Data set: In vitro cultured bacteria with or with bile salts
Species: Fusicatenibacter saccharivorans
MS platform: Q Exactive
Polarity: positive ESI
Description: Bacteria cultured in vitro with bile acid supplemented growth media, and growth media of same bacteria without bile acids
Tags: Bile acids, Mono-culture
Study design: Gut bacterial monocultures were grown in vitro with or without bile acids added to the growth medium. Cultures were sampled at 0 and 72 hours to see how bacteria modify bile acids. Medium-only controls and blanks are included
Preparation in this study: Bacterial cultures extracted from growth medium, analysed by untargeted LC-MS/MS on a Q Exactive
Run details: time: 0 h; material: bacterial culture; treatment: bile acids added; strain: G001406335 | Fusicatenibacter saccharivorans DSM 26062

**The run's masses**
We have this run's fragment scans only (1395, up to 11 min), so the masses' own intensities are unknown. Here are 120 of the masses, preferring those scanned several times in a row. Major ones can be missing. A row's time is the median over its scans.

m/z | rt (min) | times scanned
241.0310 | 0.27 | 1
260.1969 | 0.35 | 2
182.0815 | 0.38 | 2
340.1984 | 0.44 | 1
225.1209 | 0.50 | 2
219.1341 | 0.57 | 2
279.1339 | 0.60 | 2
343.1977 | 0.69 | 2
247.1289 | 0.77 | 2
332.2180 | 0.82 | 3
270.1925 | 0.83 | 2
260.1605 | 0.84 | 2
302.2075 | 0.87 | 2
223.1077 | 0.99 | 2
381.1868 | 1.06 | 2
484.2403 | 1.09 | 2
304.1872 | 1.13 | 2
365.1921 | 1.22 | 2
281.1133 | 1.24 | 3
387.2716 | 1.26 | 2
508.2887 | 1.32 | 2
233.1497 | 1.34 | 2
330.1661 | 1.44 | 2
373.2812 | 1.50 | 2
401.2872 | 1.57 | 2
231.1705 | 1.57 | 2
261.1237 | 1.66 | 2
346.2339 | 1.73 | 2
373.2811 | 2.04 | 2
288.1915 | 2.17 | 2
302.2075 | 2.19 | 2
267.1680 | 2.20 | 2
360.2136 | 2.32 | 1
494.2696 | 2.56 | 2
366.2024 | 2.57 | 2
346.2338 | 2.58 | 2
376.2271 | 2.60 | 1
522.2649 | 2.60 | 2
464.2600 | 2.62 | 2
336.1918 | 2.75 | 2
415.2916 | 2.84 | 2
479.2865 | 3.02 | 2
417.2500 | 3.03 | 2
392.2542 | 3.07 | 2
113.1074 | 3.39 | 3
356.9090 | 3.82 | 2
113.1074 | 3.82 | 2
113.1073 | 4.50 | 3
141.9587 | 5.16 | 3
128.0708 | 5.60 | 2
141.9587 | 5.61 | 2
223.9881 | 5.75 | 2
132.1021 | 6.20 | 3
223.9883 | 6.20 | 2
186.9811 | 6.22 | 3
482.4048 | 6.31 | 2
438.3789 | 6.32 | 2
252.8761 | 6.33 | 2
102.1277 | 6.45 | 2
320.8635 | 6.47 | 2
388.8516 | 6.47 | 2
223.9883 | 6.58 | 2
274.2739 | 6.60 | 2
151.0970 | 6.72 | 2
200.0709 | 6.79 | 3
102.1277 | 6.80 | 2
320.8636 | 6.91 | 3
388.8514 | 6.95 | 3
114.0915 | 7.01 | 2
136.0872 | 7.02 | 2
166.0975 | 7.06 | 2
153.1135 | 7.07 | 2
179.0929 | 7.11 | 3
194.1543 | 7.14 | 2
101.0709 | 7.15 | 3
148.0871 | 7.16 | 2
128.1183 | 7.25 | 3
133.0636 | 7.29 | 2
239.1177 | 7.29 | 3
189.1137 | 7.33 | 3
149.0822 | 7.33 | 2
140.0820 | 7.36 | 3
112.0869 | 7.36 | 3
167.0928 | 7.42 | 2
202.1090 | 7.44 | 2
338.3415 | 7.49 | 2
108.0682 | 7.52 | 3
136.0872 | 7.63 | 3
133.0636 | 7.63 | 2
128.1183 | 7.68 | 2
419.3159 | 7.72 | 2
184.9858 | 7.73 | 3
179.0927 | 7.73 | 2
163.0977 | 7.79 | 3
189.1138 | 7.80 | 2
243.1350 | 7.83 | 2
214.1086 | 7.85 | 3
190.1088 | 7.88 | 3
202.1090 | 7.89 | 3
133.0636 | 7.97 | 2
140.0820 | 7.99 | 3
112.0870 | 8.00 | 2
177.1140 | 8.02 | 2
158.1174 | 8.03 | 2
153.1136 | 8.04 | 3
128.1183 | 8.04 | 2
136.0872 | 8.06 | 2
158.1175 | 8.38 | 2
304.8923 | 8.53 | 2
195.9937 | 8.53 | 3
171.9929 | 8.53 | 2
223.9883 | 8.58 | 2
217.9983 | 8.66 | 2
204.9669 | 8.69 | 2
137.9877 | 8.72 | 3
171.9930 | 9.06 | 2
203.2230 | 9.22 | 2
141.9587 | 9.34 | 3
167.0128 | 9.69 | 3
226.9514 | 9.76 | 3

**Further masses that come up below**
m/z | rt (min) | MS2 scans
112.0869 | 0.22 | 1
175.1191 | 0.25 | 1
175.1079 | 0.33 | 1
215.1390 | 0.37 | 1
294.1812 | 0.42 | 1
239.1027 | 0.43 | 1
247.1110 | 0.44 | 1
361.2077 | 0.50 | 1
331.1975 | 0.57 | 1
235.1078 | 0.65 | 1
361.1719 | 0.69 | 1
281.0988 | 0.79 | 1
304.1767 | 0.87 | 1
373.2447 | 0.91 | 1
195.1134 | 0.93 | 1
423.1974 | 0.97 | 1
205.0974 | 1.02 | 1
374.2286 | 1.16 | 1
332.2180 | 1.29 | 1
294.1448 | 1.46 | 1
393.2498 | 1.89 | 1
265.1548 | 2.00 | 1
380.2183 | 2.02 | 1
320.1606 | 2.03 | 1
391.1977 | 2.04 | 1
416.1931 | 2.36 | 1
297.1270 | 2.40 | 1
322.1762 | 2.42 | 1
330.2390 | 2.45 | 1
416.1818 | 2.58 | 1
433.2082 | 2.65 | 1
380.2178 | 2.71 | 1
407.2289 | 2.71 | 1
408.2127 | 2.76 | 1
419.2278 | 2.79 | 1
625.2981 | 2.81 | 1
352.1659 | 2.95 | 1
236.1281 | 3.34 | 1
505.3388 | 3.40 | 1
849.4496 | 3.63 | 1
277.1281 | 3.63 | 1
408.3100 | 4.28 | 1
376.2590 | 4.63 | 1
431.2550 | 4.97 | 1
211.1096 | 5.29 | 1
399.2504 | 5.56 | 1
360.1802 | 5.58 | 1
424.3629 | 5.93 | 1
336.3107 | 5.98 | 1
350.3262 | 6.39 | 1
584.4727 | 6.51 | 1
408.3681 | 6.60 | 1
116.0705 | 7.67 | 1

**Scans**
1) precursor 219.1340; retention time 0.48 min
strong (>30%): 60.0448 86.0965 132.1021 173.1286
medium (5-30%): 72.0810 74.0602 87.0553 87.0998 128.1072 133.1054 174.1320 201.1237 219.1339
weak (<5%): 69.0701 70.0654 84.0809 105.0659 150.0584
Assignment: C9H18N2O4, seen as [M+H]+. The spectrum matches Serylleucine, CC(C)CC(NC(=O)C(N)CO)C(=O)O (MSI level 2). The spectrum does not separate it from Ser-Ile (CCC(C)C(NC(=O)C(N)CO)C(=O)O). Class: Organic acids and derivatives > Carboxylic acids and derivatives.
Peaks: 60.0448 = C2H6NO+; 69.0701 = C5H9+; 70.0654 = C4H8N+; 72.0810 = C4H10N+; 74.0602 = C3H8NO+; 84.0809 = C5H10N+; 86.0965 = C5H12N+; 87.0553 = C3H7N2O+; 105.0659 = C3H9N2O2+; 128.1072 = C7H14NO+; 132.1021 = C6H14NO2+; 173.1286 = C8H17N2O2+; 201.1237 = C9H17N2O3+; 219.1339 = precursor

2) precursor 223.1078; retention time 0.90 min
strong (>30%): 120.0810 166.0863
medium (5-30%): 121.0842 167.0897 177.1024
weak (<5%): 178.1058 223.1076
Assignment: [M+H]+, C11H14N2O3, C(N)C(=O)NC(Cc1ccccc1)C(=O)O, Glycyl-L-phenylalanine [level 2].
Peaks: 120.0810 = C8H10N+ phenylalanine immonium; 166.0863 = C9H12NO2+ (piece *NC(Cc1ccccc1)C(=O)O); 177.1024 = C10H13N2O+; 223.1076 = precursor

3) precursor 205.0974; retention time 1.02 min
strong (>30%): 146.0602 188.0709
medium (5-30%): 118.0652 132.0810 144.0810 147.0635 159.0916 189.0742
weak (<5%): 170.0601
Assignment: [M+H]+, C11H12N2O2, NC(Cc1c[nH]c2ccccc12)C(=O)O, Tryptophan [level 2] Could also be O=C(O)CNCc1c[nH]c2ccccc12.
Peaks: 118.0652 = C8H8N+; 132.0810 = C9H10N+; 144.0810 = C10H10N+; 146.0602 = C9H8NO+; 159.0916 = C10H11N2+; 170.0601 = C11H8NO+; 188.0709 = C11H10NO2+

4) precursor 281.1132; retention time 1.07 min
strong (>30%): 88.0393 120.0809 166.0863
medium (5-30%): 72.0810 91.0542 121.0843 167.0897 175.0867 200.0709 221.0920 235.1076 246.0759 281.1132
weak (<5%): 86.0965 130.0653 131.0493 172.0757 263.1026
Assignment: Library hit: Asp-Phe; C13H16N2O5; [M+H]+; NC(CC(=O)O)C(O)=NC(Cc1ccccc1)C(=O)O.
Peaks: 88.0393 = C3H6NO2+; 91.0542 = C7H7+ benzyl/tropylium; 120.0809 = C8H10N+ phenylalanine immonium; 130.0653 = C9H8N+; 131.0493 = C9H7O+; 166.0863 = C9H12NO2+; 172.0757 = C11H10NO+; 175.0867 = C10H11N2O+; 200.0709 = C12H10NO2+; 221.0920 = C11H13N2O3+ (piece *C(N)C(O)=NC(Cc1ccccc1)C(=O)O); 235.1076 = C12H15N2O3+; 246.0759 = C13H12NO4+; 263.1026 = C13H15N2O4+; 281.1132 = precursor

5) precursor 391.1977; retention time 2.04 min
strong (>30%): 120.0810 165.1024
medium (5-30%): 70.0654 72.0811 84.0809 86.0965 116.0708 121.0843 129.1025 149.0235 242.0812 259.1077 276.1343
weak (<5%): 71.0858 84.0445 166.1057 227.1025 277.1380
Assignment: Tentatively Phe-Gln-Pro, NC(=O)CCC(NC(=O)C(N)Cc1ccccc1)C(=O)N1CCCC1C(=O)O or a related isomer (C19H26N4O5, [M+H]+). Likely class: Carboxylic acids and derivatives.
Peaks: 70.0654 = C4H8N+; 72.0811 = C4H10N+; 84.0809 = C5H10N+; 86.0965 = C5H12N+; 116.0708 = C5H10NO2+; 120.0810 = C8H10N+; 129.1025 = C6H13N2O+; 149.0235 = C8H5O3+; 165.1024 = C9H13N2O+; 242.0812 = C14H12NO3+; 259.1077 = C14H15N2O3+; 276.1343 = C14H18N3O3+

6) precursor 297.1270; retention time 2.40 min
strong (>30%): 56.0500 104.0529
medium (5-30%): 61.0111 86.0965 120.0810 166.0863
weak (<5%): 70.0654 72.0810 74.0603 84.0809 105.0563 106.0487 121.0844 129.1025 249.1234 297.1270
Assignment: Neutral formula C14H20N2O3S ([M+H]+); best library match H-Met-Phe-OH, SMILES CSCCC(N)C(=O)NC(Cc1ccccc1)C(=O)O. Class: Organic acids and derivatives > Carboxylic acids and derivatives.
Peaks: 56.0500 = C3H6N+; 61.0111 = C2H5S+; 70.0654 = C4H8N+; 72.0810 = C4H10N+; 74.0603 = C3H8NO+; 84.0809 = C5H10N+; 86.0965 = C5H12N+; 104.0529 = C4H10NS+ (piece *C(N)CCSC); 120.0810 = C8H10N+ phenylalanine immonium; 166.0863 = C9H12NO2+ (piece *NC(Cc1ccccc1)C(=O)O); 249.1234 = C13H17N2O3+; 297.1270 = precursor

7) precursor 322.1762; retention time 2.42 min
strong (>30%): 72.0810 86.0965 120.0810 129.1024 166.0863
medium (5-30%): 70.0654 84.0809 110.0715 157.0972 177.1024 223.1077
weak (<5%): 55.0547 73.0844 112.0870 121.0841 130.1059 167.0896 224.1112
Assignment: Tentatively Val-Gly-Phe, CC(C)C(N)C(=O)NCC(=O)NC(Cc1ccccc1)C(=O)O or a related isomer (C16H23N3O4, [M+H]+). Likely class: Polypeptides.
Peaks: 55.0547 = C4H7+; 70.0654 = C4H8N+; 72.0810 = C4H10N+; 84.0809 = C5H10N+; 86.0965 = C5H12N+; 110.0715 = C5H8N3+; 120.0810 = C8H10N+; 129.1024 = C6H13N2O+; 157.0972 = C7H13N2O2+; 166.0863 = C9H12NO2+; 177.1024 = C10H13N2O+; 223.1077 = C11H15N2O3+

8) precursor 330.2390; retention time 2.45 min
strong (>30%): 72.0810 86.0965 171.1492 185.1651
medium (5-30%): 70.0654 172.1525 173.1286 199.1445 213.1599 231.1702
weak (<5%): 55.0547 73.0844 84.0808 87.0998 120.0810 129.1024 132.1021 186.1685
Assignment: Tentatively Val-Val-Ile, CCC(C)C(NC(=O)C(NC(=O)C(N)C(C)C)C(C)C)C(=O)O or a related isomer (C16H31N3O4, [M+H]+). Likely class: Polypeptides.
Chance of each structure for C16H31N3O4 [M+H]+: 21% Val-Val-Ile, CCC(C)C(NC(=O)C(NC(=O)C(N)C(C)C)C(C)C)C(=O)O; 13% Val-Ile-Val, CCC(C)C(NC(=O)C(N)C(C)C)C(=O)NC(C(=O)O)C(C)C; 66% none of these
Peaks: 70.0654 = C4H8N+; 72.0810 = C4H10N+; 86.0965 = C5H12N+; 171.1492 = C9H19N2O+; 173.1286 = C8H17N2O2+; 185.1651 = C10H21N2O+; 199.1445 = C10H19N2O2+; 213.1599 = C11H21N2O2+; 231.1702 = C11H23N2O3+

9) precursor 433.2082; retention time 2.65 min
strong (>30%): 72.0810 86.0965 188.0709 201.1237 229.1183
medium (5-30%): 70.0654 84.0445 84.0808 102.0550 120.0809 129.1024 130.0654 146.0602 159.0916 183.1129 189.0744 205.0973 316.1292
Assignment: Tentatively CC(C)C(N)C(=O)NC(CCC(=O)O)C(=O)NC(Cc1c[nH]c2ccccc12)C(=O)O or a related isomer (C21H28N4O6, [M+H]+). Likely class: Polypeptides.
Chance of each structure for C21H28N4O6 [M+H]+: 34% CC(C)C(N)C(=O)NC(CCC(=O)O)C(=O)NC(Cc1c[nH]c2ccccc12)C(=O)O; 7% CC(C)C(NC(=O)C(N)CCC(=O)O)C(=O)NC(Cc1c[nH]c2ccccc12)C(=O)O; 59% none of these
Peaks: 70.0654 = C4H8N+; 72.0810 = C4H10N+; 84.0445 = C4H6NO+; 84.0808 = C5H10N+; 86.0965 = C5H12N+; 102.0550 = C4H8NO2+; 120.0809 = C8H10N+; 129.1024 = C6H13N2O+; 130.0654 = C9H8N+; 146.0602 = C9H8NO+; 159.0916 = C10H11N2+; 183.1129 = C9H15N2O2+; 188.0709 = C11H10NO2+; 201.1237 = C9H17N2O3+; 205.0973 = C11H13N2O2+; 229.1183 = C10H17N2O4+; 316.1292 = C16H18N3O4+

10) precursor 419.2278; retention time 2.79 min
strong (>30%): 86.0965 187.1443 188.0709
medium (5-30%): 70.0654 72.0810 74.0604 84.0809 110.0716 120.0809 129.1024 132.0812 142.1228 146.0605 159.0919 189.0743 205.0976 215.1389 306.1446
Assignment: Tentatively CCC(C)C(N)C(=O)NC(C(=O)NC(Cc1c[nH]c2ccccc12)C(=O)O)C(C)O or a related isomer (C21H30N4O5, [M+H]+). Likely class: Polypeptides.
Chance of each structure for C21H30N4O5 [M+H]+: 34% CCC(C)C(N)C(=O)NC(C(=O)NC(Cc1c[nH]c2ccccc12)C(=O)O)C(C)O; 3% CCC(C)C(NC(=O)C(N)C(C)O)C(=O)NC(Cc1c[nH]c2ccccc12)C(=O)O; 63% none of these
Peaks: 70.0654 = C4H8N+; 72.0810 = C4H10N+; 74.0604 = C3H8NO+; 84.0809 = C5H10N+; 86.0965 = C5H12N+; 110.0716 = C5H8N3+; 120.0809 = C8H10N+; 129.1024 = C6H13N2O+; 132.0812 = C9H10N+; 142.1228 = C8H16NO+; 146.0605 = C9H8NO+; 159.0919 = C10H11N2+; 187.1443 = C9H19N2O2+; 188.0709 = C11H10NO2+; 205.0976 = C11H13N2O2+; 215.1389 = C10H19N2O3+; 306.1446 = C15H20N3O4+

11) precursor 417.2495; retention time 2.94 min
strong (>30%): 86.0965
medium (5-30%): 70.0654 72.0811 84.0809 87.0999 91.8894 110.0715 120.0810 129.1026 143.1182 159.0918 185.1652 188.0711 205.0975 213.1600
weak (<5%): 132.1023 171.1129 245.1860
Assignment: Tentatively CCC(C)C(N)C(=O)NC(C(=O)NC(Cc1c[nH]c2ccccc12)C(=O)O)C(C)C or a related isomer (C22H32N4O4, [M+H]+). Likely class: Polypeptides.
Chance of each structure for C22H32N4O4 [M+H]+: 15% CCC(C)C(N)C(=O)NC(C(=O)NC(Cc1c[nH]c2ccccc12)C(=O)O)C(C)C; 8% CCC(C)C(NC(=O)C(N)C(C)C)C(=O)NC(Cc1c[nH]c2ccccc12)C(=O)O; 8% CC(C)CC(N)C(=O)NC(C(=O)NC(Cc1c[nH]c2ccccc12)C(=O)O)C(C)C; 69% none of these
Peaks: 70.0654 = C4H8N+; 72.0811 = C4H10N+; 84.0809 = C5H10N+; 86.0965 = C5H12N+; 110.0715 = C5H8N3+; 120.0810 = C8H10N+; 129.1026 = C6H13N2O+; 132.1023 = C6H14NO2+; 143.1182 = C7H15N2O+; 159.0918 = C10H11N2+; 171.1129 = C8H15N2O2+; 185.1652 = C10H21N2O+; 188.0711 = C11H10NO2+; 205.0975 = C11H13N2O2+; 213.1600 = C11H21N2O2+; 245.1860 = C12H25N2O3+

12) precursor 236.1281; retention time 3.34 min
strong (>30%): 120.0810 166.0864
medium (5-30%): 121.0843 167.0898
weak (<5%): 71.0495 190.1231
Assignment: [M+H]+ of Phe-C4:0 (C13H17NO3); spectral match. CCCC(=O)NC(Cc1ccccc1)C(=O)O.
Peaks: 71.0495 = C4H7O+ (piece *C(=O)CCC); 120.0810 = C8H10N+ phenylalanine immonium; 166.0864 = C9H12NO2+ (piece *NC(Cc1ccccc1)C(=O)O); 190.1231 = C12H16NO+

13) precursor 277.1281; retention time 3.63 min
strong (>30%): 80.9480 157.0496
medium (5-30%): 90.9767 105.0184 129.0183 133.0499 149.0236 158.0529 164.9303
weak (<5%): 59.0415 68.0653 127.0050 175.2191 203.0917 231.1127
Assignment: Likely Triethyl citrate, CCOC(=O)CC(O)(CC(=O)OCC)C(=O)OCC (C12H20O7, [M+H]+). Likely class: Carboxylic acids and derivatives.
Chance of each structure for C12H20O7 [M+H]+: 84% Triethyl citrate, CCOC(=O)CC(O)(CC(=O)OCC)C(=O)OCC; 16% none of these
Peaks: 105.0184 = C3H5O4+; 129.0183 = C5H5O4+; 133.0499 = C5H9O4+; 149.0236 = C8H5O3+; 157.0496 = C7H9O4+

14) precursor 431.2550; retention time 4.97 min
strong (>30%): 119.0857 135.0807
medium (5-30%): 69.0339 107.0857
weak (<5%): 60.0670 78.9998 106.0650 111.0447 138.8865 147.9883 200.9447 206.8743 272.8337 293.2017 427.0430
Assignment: Likely Deoxycholic acid, CC(CCC(=O)O)C1CCC2C3CCC4CC(O)CCC4(C)C3CC(O)C12C or a close isomer (C24H40O4, [M+K]+). This ion alone may not settle the call.
Peaks: 69.0339 = C4H5O+; 107.0857 = C8H11+; 111.0447 = C6H7O2+; 119.0857 = C9H11+; 135.0807 = C9H11O+

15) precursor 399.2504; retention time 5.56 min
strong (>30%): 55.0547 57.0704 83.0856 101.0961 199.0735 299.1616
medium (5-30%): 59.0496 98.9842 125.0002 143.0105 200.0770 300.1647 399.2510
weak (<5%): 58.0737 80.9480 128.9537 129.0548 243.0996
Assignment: [M+H]+ of C18H39O7P: Tri(butoxyethyl)phosphate, CCCCOCCOP(=O)(OCCOCCCC)OCCOCCCC. Likely class: Organic phosphoric acids and derivatives.
Chance of each structure for C18H39O7P [M+H]+: 96% Tri(butoxyethyl)phosphate, CCCCOCCOP(=O)(OCCOCCCC)OCCOCCCC; 4% none of these
Peaks: 55.0547 = C4H7+; 57.0704 = C4H9+ (piece *CCCC); 59.0496 = C3H7O+; 83.0856 = C6H11+; 98.9842 = H4O4P+; 101.0961 = C6H13O+ (piece *CCOCCCC); 125.0002 = C2H6O4P+; 143.0105 = C2H8O5P+; 199.0735 = C6H16O5P+; 299.1616 = C12H28O6P+ (piece *OP(=O)(OCCOCCCC)OCCOCCCC); 399.2510 = precursor

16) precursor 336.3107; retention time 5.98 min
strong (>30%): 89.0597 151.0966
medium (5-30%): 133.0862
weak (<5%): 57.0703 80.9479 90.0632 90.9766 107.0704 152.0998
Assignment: Likely Triethylene Glycol Monododecyl Ether, CCCCCCCCCCCCOCCOCCOCCO or a close isomer (C18H38O4, [M+NH4]+). Likely class: Organooxygen compounds.
Peaks: 151.0966 = C6H15O4+

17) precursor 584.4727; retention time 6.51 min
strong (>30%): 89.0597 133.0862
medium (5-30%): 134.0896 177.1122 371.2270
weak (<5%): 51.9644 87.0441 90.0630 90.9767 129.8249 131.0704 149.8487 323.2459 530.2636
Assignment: Tentatively CCCCCCCCCCCCCCOCCOCCOCCOCCOCCOCCOCCOCCO or a related isomer (C30H62O9, [M+NH4]+).
Peaks: 87.0441 = C4H7O2+; 89.0597 = C4H9O2+; 133.0862 = C6H13O3+; 177.1122 = C8H17O4+; 371.2270 = C16H35O9+

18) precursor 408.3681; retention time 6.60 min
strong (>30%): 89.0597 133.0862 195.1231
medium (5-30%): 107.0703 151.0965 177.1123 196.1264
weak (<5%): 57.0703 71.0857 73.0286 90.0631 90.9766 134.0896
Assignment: Tentatively 2-[2-[2-(2-tetradecoxyethoxy)ethoxy]ethoxy]ethanol, CCCCCCCCCCCCCCOCCOCCOCCOCCO or a related isomer (C22H46O5, [M+NH4]+). Likely class: Organooxygen compounds.
Peaks: 107.0703 = C4H11O3+; 151.0965 = C6H15O4+; 195.1231 = C8H19O5+

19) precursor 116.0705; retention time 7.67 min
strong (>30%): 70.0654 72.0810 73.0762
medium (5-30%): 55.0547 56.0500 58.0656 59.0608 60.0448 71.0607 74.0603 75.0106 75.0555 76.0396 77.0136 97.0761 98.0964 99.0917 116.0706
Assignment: Likely Proline, O=C(O)C1CCCN1 (C5H9NO2, [M+H]+).
Chance of each structure for C5H9NO2 [M+H]+: 71% Proline, O=C(O)C1CCCN1; 5% 2-(prop-1-enylamino)acetic acid, CC=CNCC(=O)O; 24% none of these
Peaks: 55.0547 = C4H7+; 56.0500 = C3H6N+; 58.0656 = C3H8N+; 60.0448 = C2H6NO+; 70.0654 = C4H8N+ pyrrolinium (proline/pyrrolidine immonium); 72.0810 = C4H10N+; 74.0603 = C3H8NO+; 76.0396 = C2H6NO2+; 116.0706 = precursor

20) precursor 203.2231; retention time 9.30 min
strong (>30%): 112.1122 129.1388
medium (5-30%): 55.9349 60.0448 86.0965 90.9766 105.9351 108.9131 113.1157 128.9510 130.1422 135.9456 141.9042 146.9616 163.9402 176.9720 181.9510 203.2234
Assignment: Likely Spermine, NCCCNCCCCNCCCN (C10H26N4, [M+H]+). Much of the strong signal is not assigned to this ion.

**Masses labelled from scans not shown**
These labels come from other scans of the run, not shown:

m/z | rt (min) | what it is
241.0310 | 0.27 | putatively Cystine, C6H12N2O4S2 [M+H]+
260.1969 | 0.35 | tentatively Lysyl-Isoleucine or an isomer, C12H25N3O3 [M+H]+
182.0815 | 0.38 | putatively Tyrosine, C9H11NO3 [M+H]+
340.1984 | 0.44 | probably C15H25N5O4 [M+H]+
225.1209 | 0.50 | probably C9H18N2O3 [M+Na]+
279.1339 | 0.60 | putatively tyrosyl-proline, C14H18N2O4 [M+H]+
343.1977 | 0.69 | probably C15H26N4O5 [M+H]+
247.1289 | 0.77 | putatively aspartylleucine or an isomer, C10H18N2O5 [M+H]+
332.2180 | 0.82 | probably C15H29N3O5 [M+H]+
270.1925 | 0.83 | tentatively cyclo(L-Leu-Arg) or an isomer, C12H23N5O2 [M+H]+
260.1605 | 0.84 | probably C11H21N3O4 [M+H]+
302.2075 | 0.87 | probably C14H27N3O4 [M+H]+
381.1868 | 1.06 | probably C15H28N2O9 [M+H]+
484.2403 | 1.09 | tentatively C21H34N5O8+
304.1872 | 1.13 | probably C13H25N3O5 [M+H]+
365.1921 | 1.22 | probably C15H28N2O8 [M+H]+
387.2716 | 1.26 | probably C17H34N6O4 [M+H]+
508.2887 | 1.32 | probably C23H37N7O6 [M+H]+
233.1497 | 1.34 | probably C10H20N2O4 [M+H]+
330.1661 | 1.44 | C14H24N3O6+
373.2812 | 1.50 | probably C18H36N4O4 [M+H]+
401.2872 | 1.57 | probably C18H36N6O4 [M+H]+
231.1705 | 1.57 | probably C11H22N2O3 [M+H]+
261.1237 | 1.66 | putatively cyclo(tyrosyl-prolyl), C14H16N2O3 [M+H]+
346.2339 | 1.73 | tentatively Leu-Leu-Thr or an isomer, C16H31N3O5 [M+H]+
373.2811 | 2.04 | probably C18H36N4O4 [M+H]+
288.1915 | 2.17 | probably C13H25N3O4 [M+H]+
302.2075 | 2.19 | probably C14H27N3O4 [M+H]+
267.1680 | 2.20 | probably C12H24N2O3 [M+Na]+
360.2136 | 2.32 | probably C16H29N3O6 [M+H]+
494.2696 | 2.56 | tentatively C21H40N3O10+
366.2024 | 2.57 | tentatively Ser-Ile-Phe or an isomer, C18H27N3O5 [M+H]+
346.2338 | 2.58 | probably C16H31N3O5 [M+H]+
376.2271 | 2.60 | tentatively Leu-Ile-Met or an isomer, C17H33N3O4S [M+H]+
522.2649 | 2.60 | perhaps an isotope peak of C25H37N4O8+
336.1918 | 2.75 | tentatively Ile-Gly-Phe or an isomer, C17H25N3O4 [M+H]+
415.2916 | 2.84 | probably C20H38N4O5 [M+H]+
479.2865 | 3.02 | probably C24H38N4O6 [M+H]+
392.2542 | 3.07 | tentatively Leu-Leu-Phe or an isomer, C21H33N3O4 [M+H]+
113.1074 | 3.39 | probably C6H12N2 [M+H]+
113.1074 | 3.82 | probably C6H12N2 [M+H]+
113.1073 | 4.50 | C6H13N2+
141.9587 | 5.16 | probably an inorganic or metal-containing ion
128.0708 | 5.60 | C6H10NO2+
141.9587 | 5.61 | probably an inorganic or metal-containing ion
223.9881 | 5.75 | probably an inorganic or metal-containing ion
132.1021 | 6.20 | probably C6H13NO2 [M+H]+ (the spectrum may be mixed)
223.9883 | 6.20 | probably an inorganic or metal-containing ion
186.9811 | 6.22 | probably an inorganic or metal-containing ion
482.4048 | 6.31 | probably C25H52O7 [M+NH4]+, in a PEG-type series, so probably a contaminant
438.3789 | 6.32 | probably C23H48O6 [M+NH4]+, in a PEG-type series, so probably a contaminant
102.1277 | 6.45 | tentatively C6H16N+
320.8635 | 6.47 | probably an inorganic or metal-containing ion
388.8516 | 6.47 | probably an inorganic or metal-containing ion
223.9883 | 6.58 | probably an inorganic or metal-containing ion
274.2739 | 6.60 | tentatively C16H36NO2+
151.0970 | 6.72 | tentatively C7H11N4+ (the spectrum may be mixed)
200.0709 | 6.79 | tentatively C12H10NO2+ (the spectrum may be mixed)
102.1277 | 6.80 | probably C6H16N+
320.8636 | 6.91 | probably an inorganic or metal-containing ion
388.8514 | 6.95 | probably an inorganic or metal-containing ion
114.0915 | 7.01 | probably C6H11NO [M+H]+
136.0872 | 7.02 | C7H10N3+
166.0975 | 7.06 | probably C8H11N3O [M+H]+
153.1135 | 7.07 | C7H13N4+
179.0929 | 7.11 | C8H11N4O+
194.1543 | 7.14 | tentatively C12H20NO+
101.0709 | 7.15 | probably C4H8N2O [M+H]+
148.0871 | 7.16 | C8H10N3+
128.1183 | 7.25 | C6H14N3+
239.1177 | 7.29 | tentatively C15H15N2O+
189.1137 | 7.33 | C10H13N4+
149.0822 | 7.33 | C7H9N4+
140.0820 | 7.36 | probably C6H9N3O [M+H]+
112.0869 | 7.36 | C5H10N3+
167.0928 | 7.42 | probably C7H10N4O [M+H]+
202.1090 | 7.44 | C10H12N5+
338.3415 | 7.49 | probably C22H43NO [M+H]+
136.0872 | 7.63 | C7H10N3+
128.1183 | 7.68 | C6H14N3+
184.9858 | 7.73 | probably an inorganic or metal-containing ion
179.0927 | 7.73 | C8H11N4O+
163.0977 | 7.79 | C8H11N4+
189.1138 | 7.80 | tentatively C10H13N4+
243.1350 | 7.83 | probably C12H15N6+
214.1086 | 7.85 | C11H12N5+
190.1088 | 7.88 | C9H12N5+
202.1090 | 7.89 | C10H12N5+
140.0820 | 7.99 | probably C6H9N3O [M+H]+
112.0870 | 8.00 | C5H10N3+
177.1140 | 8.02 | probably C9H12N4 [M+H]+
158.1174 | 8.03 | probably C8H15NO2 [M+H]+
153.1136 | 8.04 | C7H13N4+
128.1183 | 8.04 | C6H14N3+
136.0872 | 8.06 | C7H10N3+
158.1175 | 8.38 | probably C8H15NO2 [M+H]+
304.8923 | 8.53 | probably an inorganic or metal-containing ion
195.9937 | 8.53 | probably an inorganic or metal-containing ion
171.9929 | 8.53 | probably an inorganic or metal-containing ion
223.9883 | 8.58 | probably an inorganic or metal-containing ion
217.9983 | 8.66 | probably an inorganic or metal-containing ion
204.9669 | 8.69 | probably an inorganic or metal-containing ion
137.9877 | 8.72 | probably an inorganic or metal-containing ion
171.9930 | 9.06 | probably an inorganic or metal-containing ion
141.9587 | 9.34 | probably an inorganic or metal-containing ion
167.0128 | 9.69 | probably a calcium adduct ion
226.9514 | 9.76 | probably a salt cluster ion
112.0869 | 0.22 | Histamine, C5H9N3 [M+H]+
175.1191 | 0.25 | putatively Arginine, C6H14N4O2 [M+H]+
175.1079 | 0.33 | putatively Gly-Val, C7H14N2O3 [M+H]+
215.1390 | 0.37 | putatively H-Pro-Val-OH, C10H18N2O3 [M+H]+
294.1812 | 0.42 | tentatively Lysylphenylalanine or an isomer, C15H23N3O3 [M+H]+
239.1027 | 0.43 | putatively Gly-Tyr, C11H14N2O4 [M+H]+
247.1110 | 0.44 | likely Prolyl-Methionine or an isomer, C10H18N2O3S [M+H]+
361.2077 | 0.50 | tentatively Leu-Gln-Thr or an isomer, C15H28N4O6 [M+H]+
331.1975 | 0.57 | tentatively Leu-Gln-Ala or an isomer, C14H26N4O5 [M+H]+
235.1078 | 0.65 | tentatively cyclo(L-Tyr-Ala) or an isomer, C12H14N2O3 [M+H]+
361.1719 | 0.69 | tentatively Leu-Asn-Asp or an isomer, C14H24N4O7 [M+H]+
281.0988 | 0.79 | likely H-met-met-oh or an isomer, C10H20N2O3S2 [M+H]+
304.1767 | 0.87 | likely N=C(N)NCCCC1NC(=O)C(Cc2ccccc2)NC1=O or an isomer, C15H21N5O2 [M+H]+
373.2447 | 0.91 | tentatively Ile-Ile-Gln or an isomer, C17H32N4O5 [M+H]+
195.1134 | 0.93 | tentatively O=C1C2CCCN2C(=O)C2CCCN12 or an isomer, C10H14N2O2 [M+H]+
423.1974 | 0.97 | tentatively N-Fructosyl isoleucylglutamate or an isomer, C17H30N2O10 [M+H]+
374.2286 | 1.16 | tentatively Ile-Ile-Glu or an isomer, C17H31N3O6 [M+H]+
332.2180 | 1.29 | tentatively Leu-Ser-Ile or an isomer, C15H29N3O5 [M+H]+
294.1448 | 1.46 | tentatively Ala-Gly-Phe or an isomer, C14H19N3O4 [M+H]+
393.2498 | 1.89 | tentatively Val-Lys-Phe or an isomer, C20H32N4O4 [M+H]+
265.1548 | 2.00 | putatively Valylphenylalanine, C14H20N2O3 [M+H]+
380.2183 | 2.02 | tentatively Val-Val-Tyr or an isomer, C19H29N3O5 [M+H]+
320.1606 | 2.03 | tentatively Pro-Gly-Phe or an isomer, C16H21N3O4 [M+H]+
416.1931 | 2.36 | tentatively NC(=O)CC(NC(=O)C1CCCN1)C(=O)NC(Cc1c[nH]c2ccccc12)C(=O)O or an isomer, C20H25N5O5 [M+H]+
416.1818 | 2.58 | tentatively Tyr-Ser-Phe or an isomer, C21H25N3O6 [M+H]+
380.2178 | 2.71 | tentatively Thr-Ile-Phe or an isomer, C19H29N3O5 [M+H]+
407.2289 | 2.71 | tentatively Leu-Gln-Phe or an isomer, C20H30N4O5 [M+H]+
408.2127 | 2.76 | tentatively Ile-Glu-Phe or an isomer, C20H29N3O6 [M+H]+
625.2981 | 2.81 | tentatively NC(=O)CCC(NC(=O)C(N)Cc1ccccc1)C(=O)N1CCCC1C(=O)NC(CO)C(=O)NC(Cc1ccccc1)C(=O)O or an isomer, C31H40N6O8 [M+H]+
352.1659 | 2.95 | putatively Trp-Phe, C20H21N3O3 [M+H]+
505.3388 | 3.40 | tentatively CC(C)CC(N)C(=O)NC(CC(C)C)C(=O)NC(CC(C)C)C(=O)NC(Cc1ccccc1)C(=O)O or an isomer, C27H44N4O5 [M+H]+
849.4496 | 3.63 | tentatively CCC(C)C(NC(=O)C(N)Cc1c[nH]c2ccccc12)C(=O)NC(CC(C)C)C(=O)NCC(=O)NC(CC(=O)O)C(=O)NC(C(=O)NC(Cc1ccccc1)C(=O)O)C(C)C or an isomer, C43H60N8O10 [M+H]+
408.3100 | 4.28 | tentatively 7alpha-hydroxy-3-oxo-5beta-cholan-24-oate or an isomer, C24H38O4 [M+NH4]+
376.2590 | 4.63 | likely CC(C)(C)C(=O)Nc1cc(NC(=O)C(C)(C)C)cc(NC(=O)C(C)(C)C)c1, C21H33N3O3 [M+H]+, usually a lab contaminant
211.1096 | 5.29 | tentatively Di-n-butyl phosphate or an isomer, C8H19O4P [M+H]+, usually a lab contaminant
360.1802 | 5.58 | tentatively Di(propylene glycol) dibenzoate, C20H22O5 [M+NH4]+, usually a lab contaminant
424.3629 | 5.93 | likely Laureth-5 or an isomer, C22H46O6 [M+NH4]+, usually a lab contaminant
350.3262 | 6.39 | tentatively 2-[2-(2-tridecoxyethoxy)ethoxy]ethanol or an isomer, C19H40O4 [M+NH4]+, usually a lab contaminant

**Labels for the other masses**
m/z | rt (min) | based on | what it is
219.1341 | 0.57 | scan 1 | putatively Serylleucine or an isomer, C9H18N2O4 [M+H]+
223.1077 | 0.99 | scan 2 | putatively Glycyl-L-phenylalanine, C11H14N2O3 [M+H]+
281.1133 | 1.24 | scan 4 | putatively Asp-Phe, C13H16N2O5 [M+H]+
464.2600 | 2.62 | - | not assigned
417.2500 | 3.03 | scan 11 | tentatively CCC(C)C(N)C(=O)NC(C(=O)NC(Cc1c[nH]c2ccccc12)C(=O)O)C(C)C or an isomer, C22H32N4O4 [M+H]+
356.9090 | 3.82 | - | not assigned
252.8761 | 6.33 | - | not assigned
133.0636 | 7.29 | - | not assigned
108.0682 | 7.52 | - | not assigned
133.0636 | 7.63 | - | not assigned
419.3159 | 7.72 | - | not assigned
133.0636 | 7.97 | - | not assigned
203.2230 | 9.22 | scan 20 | likely Spermine, C10H26N4 [M+H]+ (the spectrum may be mixed)
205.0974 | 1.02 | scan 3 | putatively Tryptophan or an isomer, C11H12N2O2 [M+H]+
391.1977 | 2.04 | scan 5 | tentatively Phe-Gln-Pro or an isomer, C19H26N4O5 [M+H]+
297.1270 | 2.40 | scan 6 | putatively H-Met-Phe-OH, C14H20N2O3S [M+H]+
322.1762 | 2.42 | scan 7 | tentatively Val-Gly-Phe or an isomer, C16H23N3O4 [M+H]+
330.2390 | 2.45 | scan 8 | tentatively Val-Val-Ile or an isomer, C16H31N3O4 [M+H]+
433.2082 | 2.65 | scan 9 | tentatively CC(C)C(N)C(=O)NC(CCC(=O)O)C(=O)NC(Cc1c[nH]c2ccccc12)C(=O)O or an isomer, C21H28N4O6 [M+H]+
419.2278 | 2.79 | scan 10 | tentatively CCC(C)C(N)C(=O)NC(C(=O)NC(Cc1c[nH]c2ccccc12)C(=O)O)C(C)O or an isomer, C21H30N4O5 [M+H]+
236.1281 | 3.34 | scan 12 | putatively Phe-C4:0, C13H17NO3 [M+H]+
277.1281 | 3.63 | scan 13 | likely Triethyl citrate, C12H20O7 [M+H]+, usually a lab contaminant
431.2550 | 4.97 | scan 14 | likely Deoxycholic acid or an isomer, C24H40O4 [M+K]+
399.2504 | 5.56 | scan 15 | Tri(butoxyethyl)phosphate, C18H39O7P [M+H]+, usually a lab contaminant
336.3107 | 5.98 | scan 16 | likely Triethylene Glycol Monododecyl Ether or an isomer, C18H38O4 [M+NH4]+, usually a lab contaminant
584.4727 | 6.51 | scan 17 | tentatively CCCCCCCCCCCCCCOCCOCCOCCOCCOCCOCCOCCOCCO or an isomer, C30H62O9 [M+NH4]+, usually a lab contaminant
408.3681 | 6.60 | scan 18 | tentatively 2-[2-[2-(2-tetradecoxyethoxy)ethoxy]ethoxy]ethanol or an isomer, C22H46O5 [M+NH4]+, usually a lab contaminant
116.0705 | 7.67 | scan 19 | likely Proline, C5H9NO2 [M+H]+

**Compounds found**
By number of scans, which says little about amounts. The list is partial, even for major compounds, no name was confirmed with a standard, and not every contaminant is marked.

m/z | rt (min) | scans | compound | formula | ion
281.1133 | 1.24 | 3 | putatively Asp-Phe | C13H16N2O5 | [M+H]+
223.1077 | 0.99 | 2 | putatively Glycyl-L-phenylalanine | C11H14N2O3 | [M+H]+
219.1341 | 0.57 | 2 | putatively Serylleucine or an isomer | C9H18N2O4 | [M+H]+
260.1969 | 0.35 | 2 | tentatively Lysyl-Isoleucine or an isomer | C12H25N3O3 | [M+H]+
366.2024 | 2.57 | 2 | tentatively Ser-Ile-Phe or an isomer | C18H27N3O5 | [M+H]+
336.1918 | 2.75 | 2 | tentatively Ile-Gly-Phe or an isomer | C17H25N3O4 | [M+H]+
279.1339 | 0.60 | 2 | putatively tyrosyl-proline | C14H18N2O4 | [M+H]+
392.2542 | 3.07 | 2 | tentatively Leu-Leu-Phe or an isomer | C21H33N3O4 | [M+H]+
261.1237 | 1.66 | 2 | putatively cyclo(tyrosyl-prolyl) | C14H16N2O3 | [M+H]+
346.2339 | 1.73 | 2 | tentatively Leu-Leu-Thr or an isomer | C16H31N3O5 | [M+H]+
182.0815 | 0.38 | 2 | putatively Tyrosine | C9H11NO3 | [M+H]+
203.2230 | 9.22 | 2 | likely Spermine (the spectrum may be mixed) | C10H26N4 | [M+H]+
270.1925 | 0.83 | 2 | tentatively cyclo(L-Leu-Arg) or an isomer | C12H23N5O2 | [M+H]+
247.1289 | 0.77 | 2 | putatively aspartylleucine or an isomer | C10H18N2O5 | [M+H]+
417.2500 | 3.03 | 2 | tentatively CCC(C)C(N)C(=O)NC(C(=O)NC(Cc1c[nH]c2ccccc12)C(=O)O)C(C)C or an isomer | C22H32N4O4 | [M+H]+
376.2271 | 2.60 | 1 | tentatively Leu-Ile-Met or an isomer | C17H33N3O4S | [M+H]+
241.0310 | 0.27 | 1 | putatively Cystine | C6H12N2O4S2 | [M+H]+
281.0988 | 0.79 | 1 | likely H-met-met-oh or an isomer | C10H20N2O3S2 | [M+H]+
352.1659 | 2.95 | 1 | putatively Trp-Phe | C20H21N3O3 | [M+H]+
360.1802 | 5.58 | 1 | tentatively Di(propylene glycol) dibenzoate, usually a lab contaminant | C20H22O5 | [M+NH4]+
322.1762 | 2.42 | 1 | tentatively Val-Gly-Phe or an isomer | C16H23N3O4 | [M+H]+
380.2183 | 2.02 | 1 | tentatively Val-Val-Tyr or an isomer | C19H29N3O5 | [M+H]+
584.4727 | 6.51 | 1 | tentatively CCCCCCCCCCCCCCOCCOCCOCCOCCOCCOCCOCCOCCO or an isomer, usually a lab contaminant | C30H62O9 | [M+NH4]+
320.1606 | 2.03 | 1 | tentatively Pro-Gly-Phe or an isomer | C16H21N3O4 | [M+H]+
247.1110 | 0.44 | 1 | likely Prolyl-Methionine or an isomer | C10H18N2O3S | [M+H]+
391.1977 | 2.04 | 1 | tentatively Phe-Gln-Pro or an isomer | C19H26N4O5 | [M+H]+
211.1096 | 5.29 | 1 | tentatively Di-n-butyl phosphate or an isomer, usually a lab contaminant | C8H19O4P | [M+H]+
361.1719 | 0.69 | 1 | tentatively Leu-Asn-Asp or an isomer | C14H24N4O7 | [M+H]+
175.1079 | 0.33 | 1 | putatively Gly-Val | C7H14N2O3 | [M+H]+
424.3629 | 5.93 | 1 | likely Laureth-5 or an isomer, usually a lab contaminant | C22H46O6 | [M+NH4]+
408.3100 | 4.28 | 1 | tentatively 7alpha-hydroxy-3-oxo-5beta-cholan-24-oate or an isomer | C24H38O4 | [M+NH4]+
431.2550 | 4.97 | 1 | likely Deoxycholic acid or an isomer | C24H40O4 | [M+K]+
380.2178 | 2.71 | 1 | tentatively Thr-Ile-Phe or an isomer | C19H29N3O5 | [M+H]+
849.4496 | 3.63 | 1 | tentatively CCC(C)C(NC(=O)C(N)Cc1c[nH]c2ccccc12)C(=O)NC(CC(C)C)C(=O)NCC(=O)NC(CC(=O)O)C(=O)NC(C(=O)NC(Cc1ccccc1)C(=O)O)C(C)C or an isomer | C43H60N8O10 | [M+H]+
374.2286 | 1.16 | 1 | tentatively Ile-Ile-Glu or an isomer | C17H31N3O6 | [M+H]+
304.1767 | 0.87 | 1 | likely N=C(N)NCCCC1NC(=O)C(Cc2ccccc2)NC1=O or an isomer | C15H21N5O2 | [M+H]+
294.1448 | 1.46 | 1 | tentatively Ala-Gly-Phe or an isomer | C14H19N3O4 | [M+H]+
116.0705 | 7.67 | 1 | likely Proline | C5H9NO2 | [M+H]+
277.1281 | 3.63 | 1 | likely Triethyl citrate, usually a lab contaminant | C12H20O7 | [M+H]+
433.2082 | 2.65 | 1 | tentatively CC(C)C(N)C(=O)NC(CCC(=O)O)C(=O)NC(Cc1c[nH]c2ccccc12)C(=O)O or an isomer | C21H28N4O6 | [M+H]+
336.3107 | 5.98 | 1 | likely Triethylene Glycol Monododecyl Ether or an isomer, usually a lab contaminant | C18H38O4 | [M+NH4]+
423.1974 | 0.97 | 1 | tentatively N-Fructosyl isoleucylglutamate or an isomer | C17H30N2O10 | [M+H]+
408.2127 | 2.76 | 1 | tentatively Ile-Glu-Phe or an isomer | C20H29N3O6 | [M+H]+
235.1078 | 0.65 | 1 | tentatively cyclo(L-Tyr-Ala) or an isomer | C12H14N2O3 | [M+H]+
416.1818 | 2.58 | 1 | tentatively Tyr-Ser-Phe or an isomer | C21H25N3O6 | [M+H]+
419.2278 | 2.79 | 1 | tentatively CCC(C)C(N)C(=O)NC(C(=O)NC(Cc1c[nH]c2ccccc12)C(=O)O)C(C)O or an isomer | C21H30N4O5 | [M+H]+
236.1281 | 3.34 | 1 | putatively Phe-C4:0 | C13H17NO3 | [M+H]+
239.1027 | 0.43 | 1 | putatively Gly-Tyr | C11H14N2O4 | [M+H]+
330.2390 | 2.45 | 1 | tentatively Val-Val-Ile or an isomer | C16H31N3O4 | [M+H]+
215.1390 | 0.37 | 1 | putatively H-Pro-Val-OH | C10H18N2O3 | [M+H]+
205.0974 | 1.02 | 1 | putatively Tryptophan or an isomer | C11H12N2O2 | [M+H]+
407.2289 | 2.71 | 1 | tentatively Leu-Gln-Phe or an isomer | C20H30N4O5 | [M+H]+
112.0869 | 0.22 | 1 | Histamine | C5H9N3 | [M+H]+
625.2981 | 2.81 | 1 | tentatively NC(=O)CCC(NC(=O)C(N)Cc1ccccc1)C(=O)N1CCCC1C(=O)NC(CO)C(=O)NC(Cc1ccccc1)C(=O)O or an isomer | C31H40N6O8 | [M+H]+
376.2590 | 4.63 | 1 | likely CC(C)(C)C(=O)Nc1cc(NC(=O)C(C)(C)C)cc(NC(=O)C(C)(C)C)c1, usually a lab contaminant | C21H33N3O3 | [M+H]+
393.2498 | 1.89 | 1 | tentatively Val-Lys-Phe or an isomer | C20H32N4O4 | [M+H]+
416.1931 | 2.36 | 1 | tentatively NC(=O)CC(NC(=O)C1CCCN1)C(=O)NC(Cc1c[nH]c2ccccc12)C(=O)O or an isomer | C20H25N5O5 | [M+H]+
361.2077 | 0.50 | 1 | tentatively Leu-Gln-Thr or an isomer | C15H28N4O6 | [M+H]+
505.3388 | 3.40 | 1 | tentatively CC(C)CC(N)C(=O)NC(CC(C)C)C(=O)NC(CC(C)C)C(=O)NC(Cc1ccccc1)C(=O)O or an isomer | C27H44N4O5 | [M+H]+
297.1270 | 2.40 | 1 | putatively H-Met-Phe-OH | C14H20N2O3S | [M+H]+
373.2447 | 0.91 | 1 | tentatively Ile-Ile-Gln or an isomer | C17H32N4O5 | [M+H]+
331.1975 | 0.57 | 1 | tentatively Leu-Gln-Ala or an isomer | C14H26N4O5 | [M+H]+
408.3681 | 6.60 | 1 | tentatively 2-[2-[2-(2-tetradecoxyethoxy)ethoxy]ethoxy]ethanol or an isomer, usually a lab contaminant | C22H46O5 | [M+NH4]+
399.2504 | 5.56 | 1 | Tri(butoxyethyl)phosphate, usually a lab contaminant | C18H39O7P | [M+H]+
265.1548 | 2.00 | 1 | putatively Valylphenylalanine | C14H20N2O3 | [M+H]+
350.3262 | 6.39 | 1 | tentatively 2-[2-(2-tridecoxyethoxy)ethoxy]ethanol or an isomer, usually a lab contaminant | C19H40O4 | [M+NH4]+
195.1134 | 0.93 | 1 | tentatively O=C1C2CCCN2C(=O)C2CCCN12 or an isomer | C10H14N2O2 | [M+H]+
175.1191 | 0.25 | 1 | putatively Arginine | C6H14N4O2 | [M+H]+
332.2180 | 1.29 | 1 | tentatively Leu-Ser-Ile or an isomer | C15H29N3O5 | [M+H]+
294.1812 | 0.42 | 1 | tentatively Lysylphenylalanine or an isomer | C15H23N3O3 | [M+H]+